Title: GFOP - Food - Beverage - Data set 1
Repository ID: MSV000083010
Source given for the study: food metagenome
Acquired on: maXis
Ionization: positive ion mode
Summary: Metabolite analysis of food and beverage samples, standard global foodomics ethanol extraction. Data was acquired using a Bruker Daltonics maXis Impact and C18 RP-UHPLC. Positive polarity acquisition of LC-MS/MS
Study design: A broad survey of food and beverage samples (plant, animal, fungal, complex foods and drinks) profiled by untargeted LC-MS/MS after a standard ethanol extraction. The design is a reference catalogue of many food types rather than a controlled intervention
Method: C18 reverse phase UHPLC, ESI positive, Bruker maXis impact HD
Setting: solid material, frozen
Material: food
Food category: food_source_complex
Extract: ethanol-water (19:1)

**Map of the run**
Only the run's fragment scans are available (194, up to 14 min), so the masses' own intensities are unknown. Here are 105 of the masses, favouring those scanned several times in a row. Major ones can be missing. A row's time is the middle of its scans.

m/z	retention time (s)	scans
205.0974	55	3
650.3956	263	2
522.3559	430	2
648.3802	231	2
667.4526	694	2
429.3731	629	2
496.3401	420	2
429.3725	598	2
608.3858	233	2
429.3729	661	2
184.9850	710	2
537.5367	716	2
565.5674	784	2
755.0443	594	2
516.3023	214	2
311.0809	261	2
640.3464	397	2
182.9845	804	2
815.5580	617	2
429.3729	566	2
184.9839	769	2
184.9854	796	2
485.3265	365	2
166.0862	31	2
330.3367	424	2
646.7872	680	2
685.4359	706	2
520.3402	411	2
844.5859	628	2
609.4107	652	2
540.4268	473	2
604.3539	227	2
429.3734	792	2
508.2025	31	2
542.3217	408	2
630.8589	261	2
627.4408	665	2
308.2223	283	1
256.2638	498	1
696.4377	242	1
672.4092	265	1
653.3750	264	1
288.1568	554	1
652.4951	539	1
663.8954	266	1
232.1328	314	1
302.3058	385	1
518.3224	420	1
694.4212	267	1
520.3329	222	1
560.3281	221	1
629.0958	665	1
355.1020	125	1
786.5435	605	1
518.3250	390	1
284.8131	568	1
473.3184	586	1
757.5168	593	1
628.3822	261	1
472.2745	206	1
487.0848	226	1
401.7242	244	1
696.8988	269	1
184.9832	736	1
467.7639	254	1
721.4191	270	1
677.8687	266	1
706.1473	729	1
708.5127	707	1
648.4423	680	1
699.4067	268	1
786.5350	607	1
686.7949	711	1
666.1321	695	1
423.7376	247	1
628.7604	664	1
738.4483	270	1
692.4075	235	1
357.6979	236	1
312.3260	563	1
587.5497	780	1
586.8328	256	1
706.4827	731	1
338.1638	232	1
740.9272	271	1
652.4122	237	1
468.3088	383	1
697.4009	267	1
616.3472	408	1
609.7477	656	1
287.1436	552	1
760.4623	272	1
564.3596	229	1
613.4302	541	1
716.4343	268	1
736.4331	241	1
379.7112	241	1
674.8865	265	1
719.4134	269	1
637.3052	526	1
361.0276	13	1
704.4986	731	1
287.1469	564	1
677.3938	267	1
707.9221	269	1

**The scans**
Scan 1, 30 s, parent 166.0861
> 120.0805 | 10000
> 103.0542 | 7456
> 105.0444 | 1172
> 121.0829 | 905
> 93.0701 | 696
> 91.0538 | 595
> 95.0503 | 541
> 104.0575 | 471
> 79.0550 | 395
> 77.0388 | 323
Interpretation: [M+H]+ of Phenylalanine (C9H11NO2); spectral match. NC(Cc1ccccc1)C(=O)O.
Assigned peaks:
- 79.0550 = C6H7+ (C3H5NO2 lost)
- 91.0538 = C7H7+ benzyl/tropylium
- 93.0701 = C7H9+ (C2H3NO2 lost)
- 103.0542 = C8H7+ (CH5NO2 lost)
- 120.0805 = C8H10N+ phenylalanine immonium

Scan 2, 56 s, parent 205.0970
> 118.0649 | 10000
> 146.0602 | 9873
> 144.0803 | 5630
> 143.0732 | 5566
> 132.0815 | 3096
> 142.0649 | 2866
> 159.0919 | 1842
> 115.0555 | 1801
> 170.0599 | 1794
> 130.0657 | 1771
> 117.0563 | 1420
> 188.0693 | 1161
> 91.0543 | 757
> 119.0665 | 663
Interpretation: [M+H]+, C11H12N2O2, NC(Cc1c[nH]c2ccccc12)C(=O)O, Tryptophan [level 2].
Assigned peaks:
- 91.0543 = C7H7+
- 117.0563 = C8H7N+•
- 118.0649 = C8H8N+ (C3H5NO2 lost)
- 130.0657 = C9H8N+ indolylmethyl (quinolinium)
- 132.0815 = C9H10N+ (C2H3NO2 lost)
- 142.0649 = C10H8N+ (CH5NO2 lost)
- 143.0732 = C10H9N+•
- 144.0803 = C10H10N+ (CH3NO2 lost)
- 146.0602 = C9H8NO+ (C2H5NO lost)
- 159.0919 = C10H11N2+ tryptophan immonium
- 170.0599 = C11H8NO+ (H2O + NH3 lost)

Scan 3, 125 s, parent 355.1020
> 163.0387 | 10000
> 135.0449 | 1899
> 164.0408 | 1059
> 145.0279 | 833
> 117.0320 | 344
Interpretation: [M+H]+, C16H18O9, O=C(C=Cc1ccc(O)c(O)c1)OC1CC(O)(C(=O)O)CC(O)C1O, Chlorogenic Acid [level 2] Ambiguous: Cryptochlorogenic acid (O=C(C=Cc1ccc(O)c(O)c1)OC1C(O)CC(O)(C(=O)O)CC1O) fits too.
Assigned peaks:
- 135.0449 = C8H7O2+
- 145.0279 = C9H5O2+
- 163.0387 = C9H7O3+

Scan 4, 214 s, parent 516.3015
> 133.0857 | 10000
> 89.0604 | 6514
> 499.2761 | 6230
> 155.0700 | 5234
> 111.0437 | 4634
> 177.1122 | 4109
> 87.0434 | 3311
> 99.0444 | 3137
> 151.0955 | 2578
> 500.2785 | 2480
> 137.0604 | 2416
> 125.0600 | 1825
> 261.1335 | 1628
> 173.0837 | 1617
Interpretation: C22H46NO12+; most likely C22H42O12 as [M+NH4]+. No structure assigned.
Structure candidates for C22H42O12 [M+NH4]+, most likely first:
- OCCOCCOCCOCCOC1COC2C(OCCOCCOCCOCCO)COC12 0.35
- O=C(CCCCC(=O)OCCOCCOCCOCCO)OCCOCCOCCOCCO 0.16
- not listed 0.49
Assigned peaks:
- 87.0434 = C4H7O2+
- 89.0604 = C4H9O2+
- 99.0444 = C5H7O2+
- 111.0437 = C6H7O2+
- 125.0600 = C7H9O2+
- 133.0857 = C6H13O3+
- 137.0604 = C8H9O2+
- 151.0955 = C6H15O4+
- 155.0700 = C8H11O3+
- 173.0837 = C11H11NO+•
- 177.1122 = C8H17O4+
- 261.1335 = C12H21O6+
- 499.2761 = C22H43O12+ (NH3 lost)

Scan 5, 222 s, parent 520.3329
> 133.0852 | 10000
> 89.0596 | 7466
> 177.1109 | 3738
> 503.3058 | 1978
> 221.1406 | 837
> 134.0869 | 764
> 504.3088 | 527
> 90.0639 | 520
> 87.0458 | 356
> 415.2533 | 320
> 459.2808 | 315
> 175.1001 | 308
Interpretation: Neutral formula C22H46O12 ([M+NH4]+); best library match undecaethylene glycol, SMILES OCCOCCOCCOCCOCCOCCOCCOCCOCCOCCOCCO.
Assigned peaks:
- 89.0596 = C4H9O2+
- 133.0852 = C6H13O3+
- 503.3058 = C22H47O12+ (NH3 lost)

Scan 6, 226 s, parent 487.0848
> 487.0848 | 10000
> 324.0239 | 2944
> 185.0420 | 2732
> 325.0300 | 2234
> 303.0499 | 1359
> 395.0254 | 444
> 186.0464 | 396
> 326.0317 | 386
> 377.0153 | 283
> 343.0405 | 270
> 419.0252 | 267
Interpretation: Hyperoside, O=c1c(OC2OC(CO)C(O)C(O)C2O)c(-c2ccc(O)c(O)c2)oc2cc(O)cc(O)c12 or a close isomer (C21H20O12, [M+Na]+).
Structure candidates for C21H20O12 [M+Na]+, most likely first:
- Hyperoside, O=c1c(OC2OC(CO)C(O)C(O)C2O)c(-c2ccc(O)c(O)c2)oc2cc(O)cc(O)c12 0.39
- Spiraeoside, O=c1c(O)c(-c2ccc(OC3OC(CO)C(O)C(O)C3O)c(O)c2)oc2cc(O)cc(O)c12 0.04
- not listed 0.57
Assigned peaks:
- 185.0420 = C6H10NaO5+
- 303.0499 = C15H11O7+
- 324.0239 = C15H9NaO7+•
- 395.0254 = C16H11O12+ (C5H9Na lost)
- 487.0848 = C21H20NaO12+ (precursor)

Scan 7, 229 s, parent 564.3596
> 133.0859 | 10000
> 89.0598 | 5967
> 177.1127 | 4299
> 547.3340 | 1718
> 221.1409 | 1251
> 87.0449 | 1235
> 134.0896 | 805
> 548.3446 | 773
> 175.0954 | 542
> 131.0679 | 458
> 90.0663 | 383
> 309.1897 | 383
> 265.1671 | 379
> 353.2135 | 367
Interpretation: C24H50O13, seen as [M+NH4]+. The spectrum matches dodecaethylene glycol, OCCOCCOCCOCCOCCOCCOCCOCCOCCOCCOCCOCCO (MSI level 2).
Assigned peaks:
- 87.0449 = C4H7O2+
- 89.0598 = C4H9O2+
- 133.0859 = C6H13O3+
- 175.0954 = C8H15O4+
- 177.1127 = C8H17O4+
- 221.1409 = C13H19NO2+•
- 309.1897 = C14H29O7+
- 547.3340 = C24H51O13+ (NH3 lost)

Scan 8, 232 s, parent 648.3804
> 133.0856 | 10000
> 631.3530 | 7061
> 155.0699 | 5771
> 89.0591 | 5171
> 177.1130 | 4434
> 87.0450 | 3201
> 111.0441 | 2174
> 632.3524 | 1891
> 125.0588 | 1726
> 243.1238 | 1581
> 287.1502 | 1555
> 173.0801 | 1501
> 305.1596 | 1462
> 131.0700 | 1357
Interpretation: C28H58NO15+; most likely C28H54O15 as [M+NH4]+. No structure assigned.
Structure candidates for C28H54O15 [M+NH4]+, most likely first:
- OCCOCCOCCOCCOCCOCCOC1COC2C(OCCOCCOCCOCCOCCO)COC12 (in silico) 0.08
- O=C(O)CCCCC(=O)OCCOCCOCCOCCOCCOCCOCCOCCOCCOCCOCCO 0.05
- not listed 0.87
Assigned peaks:
- 87.0450 = C4H7O2+
- 89.0591 = C4H9O2+
- 111.0441 = C6H7O2+
- 125.0588 = C7H9O2+
- 131.0700 = C6H11O3+
- 133.0856 = C6H13O3+
- 155.0699 = C8H11O3+
- 173.0801 = C8H13O4+
- 287.1502 = C17H21NO3+•
- 305.1596 = C14H25O7+
- 631.3530 = C28H55O15+ (NH3 lost)

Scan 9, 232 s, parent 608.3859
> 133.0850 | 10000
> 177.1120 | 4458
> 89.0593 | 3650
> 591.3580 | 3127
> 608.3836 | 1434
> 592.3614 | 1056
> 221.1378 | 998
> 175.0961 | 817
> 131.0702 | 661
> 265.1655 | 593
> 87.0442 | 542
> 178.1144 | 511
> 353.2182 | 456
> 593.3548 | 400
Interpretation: [M+NH4]+ of C26H54O14, probably HO-PEG13-OH, OCCOCCOCCOCCOCCOCCOCCOCCOCCOCCOCCOCCOCCO.
Structure candidates for C26H54O14 [M+NH4]+, most likely first:
- HO-PEG13-OH, OCCOCCOCCOCCOCCOCCOCCOCCOCCOCCOCCOCCOCCO 0.86
- not listed 0.14
Assigned peaks:
- 87.0442 = C4H7O2+
- 89.0593 = C4H9O2+
- 131.0702 = C6H11O3+
- 133.0850 = C6H13O3+
- 175.0961 = C8H15O4+
- 177.1120 = C8H17O4+
- 221.1378 = C10H21O5+
- 591.3580 = C26H55O14+ (NH3 lost)
- 608.3836 = C26H58NO14+ (precursor)

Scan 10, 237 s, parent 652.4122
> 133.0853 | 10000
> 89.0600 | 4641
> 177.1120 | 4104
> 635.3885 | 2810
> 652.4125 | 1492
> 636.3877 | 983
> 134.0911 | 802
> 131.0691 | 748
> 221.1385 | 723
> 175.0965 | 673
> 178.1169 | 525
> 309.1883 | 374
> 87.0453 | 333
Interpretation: [M+NH4]+ of C28H58O15, probably HO-PEG14-OH, OCCOCCOCCOCCOCCOCCOCCOCCOCCOCCOCCOCCOCCOCCO. Class: Organooxygen compounds.
Structure candidates for C28H58O15 [M+NH4]+, most likely first:
- HO-PEG14-OH, OCCOCCOCCOCCOCCOCCOCCOCCOCCOCCOCCOCCOCCOCCO 0.86
- not listed 0.14
Assigned peaks:
- 89.0600 = C4H9O2+
- 133.0853 = C6H13O3+
- 175.0965 = C8H15O4+
- 177.1120 = C8H17O4+
- 221.1385 = C10H21O5+
- 652.4125 = C28H62NO15+ (precursor)

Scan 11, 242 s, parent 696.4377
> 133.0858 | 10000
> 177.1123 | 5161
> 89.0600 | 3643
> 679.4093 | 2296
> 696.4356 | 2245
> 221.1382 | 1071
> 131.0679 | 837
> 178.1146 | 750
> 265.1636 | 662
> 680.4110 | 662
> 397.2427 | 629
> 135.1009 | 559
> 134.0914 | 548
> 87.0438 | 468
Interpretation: [M+NH4]+ of C30H62O16, probably HO-PEG15-OH, OCCOCCOCCOCCOCCOCCOCCOCCOCCOCCOCCOCCOCCOCCOCCO.
Structure candidates for C30H62O16 [M+NH4]+, most likely first:
- HO-PEG15-OH, OCCOCCOCCOCCOCCOCCOCCOCCOCCOCCOCCOCCOCCOCCOCCO 0.75
- not listed 0.25
Assigned peaks:
- 87.0438 = C4H7O2+
- 89.0600 = C4H9O2+
- 133.0858 = C6H13O3+
- 135.1009 = C6H15O3+
- 177.1123 = C8H17O4+
- 221.1382 = C10H21O5+
- 265.1636 = C12H25O6+
- 679.4093 = C30H63O16+ (NH3 lost)
- 696.4356 = C30H66NO16+ (precursor)

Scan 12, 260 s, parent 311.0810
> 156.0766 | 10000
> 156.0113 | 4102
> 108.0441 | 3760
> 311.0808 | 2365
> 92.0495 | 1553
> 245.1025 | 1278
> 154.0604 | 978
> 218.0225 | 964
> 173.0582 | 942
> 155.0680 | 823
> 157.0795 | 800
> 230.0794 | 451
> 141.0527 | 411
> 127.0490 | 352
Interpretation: [M+H]+ of C12H14N4O4S, probably Sulfadimethoxine, COc1cc(NS(=O)(=O)c2ccc(N)cc2)nc(OC)n1.
Structure candidates for C12H14N4O4S [M+H]+, most likely first:
- Sulfadimethoxine, COc1cc(NS(=O)(=O)c2ccc(N)cc2)nc(OC)n1 0.79
- sulphamoprine, COc1cc(OC)nc(NS(=O)(=O)c2ccc(N)cc2)n1 0.09
- Sulfadoxine, COc1ncnc(NS(=O)(=O)c2ccc(N)cc2)c1OC 0.05
- not listed 0.07
Assigned peaks:
- 92.0495 = C6H6N+
- 108.0441 = C6H6NO+
- 154.0604 = C6H8N3O2+
- 156.0113 = C6H6NO2S+
- 156.0766 = C6H10N3O2+
- 218.0225 = C6H8N3O4S+ (C6H7N lost)
- 245.1025 = C12H13N4O2+ (H2O2S lost)
- 311.0808 = C12H15N4O4S+ (precursor)

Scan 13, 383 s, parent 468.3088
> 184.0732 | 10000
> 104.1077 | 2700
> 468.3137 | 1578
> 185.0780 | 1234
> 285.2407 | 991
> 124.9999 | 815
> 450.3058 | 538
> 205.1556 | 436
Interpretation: Fragments are those of a lysophosphatidylcholine. Mass fits LPC 14:0, C22H46NO7P, as [M+H]+.
Assigned peaks:
- 104.1077 = C5H14NO+
- 124.9999 = C2H6O4P+
- 184.0732 = C5H15NO4P+

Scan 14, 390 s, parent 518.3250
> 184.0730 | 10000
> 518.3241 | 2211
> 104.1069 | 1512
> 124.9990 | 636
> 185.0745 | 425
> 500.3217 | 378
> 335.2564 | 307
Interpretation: Lipid: LPC 18:3 (C26H48NO7P, [M+H]+).
Assigned peaks:
- 104.1069 = C5H14NO+
- 124.9990 = C2H6O4P+
- 184.0730 = C5H15NO4P+
- 518.3241 = C26H49NO7P+ (precursor)

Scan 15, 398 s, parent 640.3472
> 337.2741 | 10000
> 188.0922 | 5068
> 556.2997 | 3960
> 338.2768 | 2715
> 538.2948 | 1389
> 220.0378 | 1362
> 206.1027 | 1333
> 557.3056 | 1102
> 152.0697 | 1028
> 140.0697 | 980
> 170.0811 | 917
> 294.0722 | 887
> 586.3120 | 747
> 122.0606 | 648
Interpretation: C29H55NO12P+; most likely C29H54NO12P as [M+H]+. No structure assigned. Class: Glycerophospholipids.
Structure candidates for C29H54NO12P [M+H]+, most likely first:
- CCCCCC=CCC=CCCCCCCCC(=O)OCC(O)COP(=O)(O)OCCNCC1(O)OCC(O)C(O)C1O 0.44
- CCCCCC=CCC=CCCCCCCCC(=O)OC(CO)COP(=O)(O)OCCNCC1(O)OCC(O)C(O)C1O 0.27
- Hexosyl LPE 18:2, CCCCCC=CCC=CCCCCCCCC(=O)OC(CO)COP(=O)(O)OCCNC1OC(CO)C(O)C(O)C1O 0.06
- not listed 0.23
Assigned peaks:
- 122.0606 = C7H8NO+
- 140.0697 = C7H10NO2+
- 152.0697 = C8H10NO2+
- 170.0811 = C8H12NO3+
- 188.0922 = C8H14NO4+
- 206.1027 = C8H16NO5+
- 337.2741 = C21H37O3+
- 586.3120 = C29H49NO9P+ (3 H2O lost)

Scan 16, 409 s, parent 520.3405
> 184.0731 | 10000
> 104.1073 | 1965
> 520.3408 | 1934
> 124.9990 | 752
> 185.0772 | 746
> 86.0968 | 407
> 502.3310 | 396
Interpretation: Lipid: LPC 18:2 (C26H50NO7P, [M+H]+).
Assigned peaks:
- 86.0968 = C5H12N+
- 104.1073 = C5H14NO+
- 124.9990 = C2H6O4P+
- 184.0731 = C5H15NO4P+
- 520.3408 = C26H51NO7P+ (precursor)

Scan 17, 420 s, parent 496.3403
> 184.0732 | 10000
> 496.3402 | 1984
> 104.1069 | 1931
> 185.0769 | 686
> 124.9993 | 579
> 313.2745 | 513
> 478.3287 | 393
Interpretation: lysophosphatidylcholine; LPC 16:0; C24H50NO7P; [M+H]+. Branching and the place of the chain on the backbone are not determined.
Assigned peaks:
- 104.1069 = C5H14NO+
- 124.9993 = C2H6O4P+
- 184.0732 = C5H15NO4P+
- 313.2745 = C19H37O3+
- 496.3402 = C24H51NO7P+ (precursor)

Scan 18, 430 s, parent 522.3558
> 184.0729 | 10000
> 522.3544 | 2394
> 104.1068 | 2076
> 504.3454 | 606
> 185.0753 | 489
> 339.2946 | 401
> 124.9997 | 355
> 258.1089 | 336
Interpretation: Lipid: LPC 18:1 (C26H52NO7P, [M+H]+).
Assigned peaks:
- 104.1068 = C5H14NO+
- 184.0729 = C5H15NO4P+
- 504.3454 = C26H51NO6P+ (H2O lost)
- 522.3544 = C26H53NO7P+ (precursor)

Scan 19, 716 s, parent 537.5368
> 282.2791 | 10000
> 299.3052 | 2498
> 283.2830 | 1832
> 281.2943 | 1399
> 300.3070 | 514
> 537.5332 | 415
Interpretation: Tentatively N-[2-(hexadecanoylamino)ethyl]hexadecanamide, CCCCCCCCCCCCCCCC(=O)NCCNC(=O)CCCCCCCCCCCCCCC or a related isomer (C34H68N2O2, [M+H]+).
Assigned peaks:
- 281.2943 = C18H37N2+
- 282.2791 = C18H36NO+
- 299.3052 = C18H39N2O+
- 537.5332 = C34H69N2O2+ (precursor)

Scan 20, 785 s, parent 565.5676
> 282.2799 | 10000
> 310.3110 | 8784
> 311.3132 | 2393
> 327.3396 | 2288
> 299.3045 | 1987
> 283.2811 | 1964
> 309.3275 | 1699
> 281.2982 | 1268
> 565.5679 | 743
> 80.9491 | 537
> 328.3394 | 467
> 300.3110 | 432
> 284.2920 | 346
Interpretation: Tentatively N-[2-(hexadecanoylamino)ethyl]octadecanamide, CCCCCCCCCCCCCCCCCC(=O)NCCNC(=O)CCCCCCCCCCCCCCC or a related isomer (C36H72N2O2, [M+H]+). Class: Fatty Acyls.
Assigned peaks:
- 282.2799 = C18H36NO+
- 299.3045 = C18H39N2O+
- 310.3110 = C20H40NO+
- 565.5679 = C36H73N2O2+ (precursor)

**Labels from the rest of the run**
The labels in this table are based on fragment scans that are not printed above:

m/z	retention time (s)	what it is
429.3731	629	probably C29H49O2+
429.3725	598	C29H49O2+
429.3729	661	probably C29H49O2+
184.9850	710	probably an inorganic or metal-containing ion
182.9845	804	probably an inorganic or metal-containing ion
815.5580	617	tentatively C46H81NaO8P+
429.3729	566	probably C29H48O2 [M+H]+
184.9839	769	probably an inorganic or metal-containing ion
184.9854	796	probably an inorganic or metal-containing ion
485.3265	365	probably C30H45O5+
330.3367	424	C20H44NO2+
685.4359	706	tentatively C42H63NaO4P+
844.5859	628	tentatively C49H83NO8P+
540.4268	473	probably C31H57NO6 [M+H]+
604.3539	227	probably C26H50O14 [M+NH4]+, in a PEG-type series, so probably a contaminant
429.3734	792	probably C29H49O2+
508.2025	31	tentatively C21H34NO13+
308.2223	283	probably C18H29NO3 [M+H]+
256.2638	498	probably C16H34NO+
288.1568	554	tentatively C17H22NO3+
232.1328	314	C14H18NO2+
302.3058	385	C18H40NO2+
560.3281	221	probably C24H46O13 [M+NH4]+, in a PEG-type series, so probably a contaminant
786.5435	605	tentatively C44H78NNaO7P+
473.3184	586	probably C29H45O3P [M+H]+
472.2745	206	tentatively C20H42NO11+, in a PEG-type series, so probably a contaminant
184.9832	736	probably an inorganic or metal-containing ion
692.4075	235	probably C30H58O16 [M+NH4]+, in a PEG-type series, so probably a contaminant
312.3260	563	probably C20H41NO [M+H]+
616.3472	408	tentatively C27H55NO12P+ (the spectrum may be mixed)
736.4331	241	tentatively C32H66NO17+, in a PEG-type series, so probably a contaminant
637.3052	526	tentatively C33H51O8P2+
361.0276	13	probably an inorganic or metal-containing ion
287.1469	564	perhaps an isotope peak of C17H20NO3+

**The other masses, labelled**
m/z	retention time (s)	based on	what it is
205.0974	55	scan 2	putatively Tryptophan, C11H12N2O2 [M+H]+
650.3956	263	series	likely a PEG-type polymer or detergent, in a series 44.026 Da apart in neutral mass
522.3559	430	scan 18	LPC 18:1, C26H52NO7P [M+H]+
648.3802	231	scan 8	probably C28H54O15 [M+NH4]+, in a PEG-type series, so probably a contaminant
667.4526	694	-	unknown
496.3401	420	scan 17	LPC 16:0, C24H50NO7P [M+H]+
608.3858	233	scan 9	likely HO-PEG13-OH, C26H54O14 [M+NH4]+, usually a lab contaminant
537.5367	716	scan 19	tentatively N-[2-(hexadecanoylamino)ethyl]hexadecanamide or an isomer, C34H68N2O2 [M+H]+, usually a lab contaminant
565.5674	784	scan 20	tentatively N-[2-(hexadecanoylamino)ethyl]octadecanamide or an isomer, C36H72N2O2 [M+H]+, usually a lab contaminant
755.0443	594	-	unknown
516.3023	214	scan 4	probably C22H42O12 [M+NH4]+, in a PEG-type series, so probably a contaminant
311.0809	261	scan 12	likely Sulfadimethoxine, C12H14N4O4S [M+H]+, often an added standard
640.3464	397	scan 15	probably C29H54NO12P [M+H]+
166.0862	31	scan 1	putatively Phenylalanine, C9H11NO2 [M+H]+
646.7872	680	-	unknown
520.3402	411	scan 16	LPC 18:2, C26H50NO7P [M+H]+
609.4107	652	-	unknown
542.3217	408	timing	probably [M+Na]+ of the molecule that gives 520.3402 (LPC 18:2)
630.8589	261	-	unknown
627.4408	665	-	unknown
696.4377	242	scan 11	likely HO-PEG15-OH, C30H62O16 [M+NH4]+, usually a lab contaminant
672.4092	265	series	likely a PEG-type polymer or detergent, in a series 44.026 Da apart in neutral mass
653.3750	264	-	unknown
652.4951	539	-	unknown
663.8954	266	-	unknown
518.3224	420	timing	probably [M+Na]+ of the molecule that gives 496.3401 (LPC 16:0)
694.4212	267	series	likely a PEG-type polymer or detergent, in a series 44.026 Da apart in neutral mass
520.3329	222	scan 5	putatively undecaethylene glycol, C22H46O12 [M+NH4]+, usually a lab contaminant
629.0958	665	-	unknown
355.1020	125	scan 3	putatively Chlorogenic Acid or an isomer, C16H18O9 [M+H]+
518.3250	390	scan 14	LPC 18:3, C26H48NO7P [M+H]+
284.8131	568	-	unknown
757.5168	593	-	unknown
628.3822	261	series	likely a PEG-type polymer or detergent, in a series 44.026 Da apart in neutral mass
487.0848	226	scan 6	Hyperoside or an isomer, C21H20O12 [M+Na]+
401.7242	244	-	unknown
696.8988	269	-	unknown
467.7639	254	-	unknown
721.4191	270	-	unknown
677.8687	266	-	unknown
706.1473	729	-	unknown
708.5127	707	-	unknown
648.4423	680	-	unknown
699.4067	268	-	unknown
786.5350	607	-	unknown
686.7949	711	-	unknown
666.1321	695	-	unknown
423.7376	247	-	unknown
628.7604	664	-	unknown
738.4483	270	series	likely a PEG-type polymer or detergent, in a series 44.026 Da apart in neutral mass
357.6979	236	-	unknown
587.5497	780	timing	probably [M+Na]+ of the molecule that gives 565.5674 (tentatively N-[2-(hexadecanoylamino)ethyl]octadecanamide or an isomer), usually a lab contaminant
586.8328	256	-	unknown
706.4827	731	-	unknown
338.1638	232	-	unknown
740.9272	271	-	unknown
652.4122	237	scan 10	likely HO-PEG14-OH, C28H58O15 [M+NH4]+, usually a lab contaminant
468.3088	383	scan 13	LPC 14:0, C22H46NO7P [M+H]+
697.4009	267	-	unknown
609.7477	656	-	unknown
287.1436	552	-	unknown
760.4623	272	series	likely a PEG-type polymer or detergent, in a series 44.026 Da apart in neutral mass
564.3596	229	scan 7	putatively dodecaethylene glycol, C24H50O13 [M+NH4]+, usually a lab contaminant
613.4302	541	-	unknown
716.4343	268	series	likely a PEG-type polymer or detergent, in a series 44.026 Da apart in neutral mass
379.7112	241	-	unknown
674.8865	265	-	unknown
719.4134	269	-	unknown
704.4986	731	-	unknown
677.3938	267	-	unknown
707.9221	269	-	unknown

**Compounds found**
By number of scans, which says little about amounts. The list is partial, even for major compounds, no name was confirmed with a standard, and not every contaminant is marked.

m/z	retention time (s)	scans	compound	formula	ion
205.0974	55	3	putatively Tryptophan	C11H12N2O2	[M+H]+
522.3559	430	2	LPC 18:1	C26H52NO7P	[M+H]+
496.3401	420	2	LPC 16:0	C24H50NO7P	[M+H]+
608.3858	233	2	likely HO-PEG13-OH, usually a lab contaminant	C26H54O14	[M+NH4]+
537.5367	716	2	tentatively N-[2-(hexadecanoylamino)ethyl]hexadecanamide or an isomer, usually a lab contaminant	C34H68N2O2	[M+H]+
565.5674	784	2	tentatively N-[2-(hexadecanoylamino)ethyl]octadecanamide or an isomer, usually a lab contaminant	C36H72N2O2	[M+H]+
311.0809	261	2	likely Sulfadimethoxine, often an added standard	C12H14N4O4S	[M+H]+
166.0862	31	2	putatively Phenylalanine	C9H11NO2	[M+H]+
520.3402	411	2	LPC 18:2	C26H50NO7P	[M+H]+
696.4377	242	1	likely HO-PEG15-OH, usually a lab contaminant	C30H62O16	[M+NH4]+
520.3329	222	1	putatively undecaethylene glycol, usually a lab contaminant	C22H46O12	[M+NH4]+
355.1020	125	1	putatively Chlorogenic Acid or an isomer	C16H18O9	[M+H]+
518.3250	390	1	LPC 18:3	C26H48NO7P	[M+H]+
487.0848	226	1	Hyperoside or an isomer	C21H20O12	[M+Na]+
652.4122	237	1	likely HO-PEG14-OH, usually a lab contaminant	C28H58O15	[M+NH4]+
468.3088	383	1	LPC 14:0	C22H46NO7P	[M+H]+
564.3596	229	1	putatively dodecaethylene glycol, usually a lab contaminant	C24H50O13	[M+NH4]+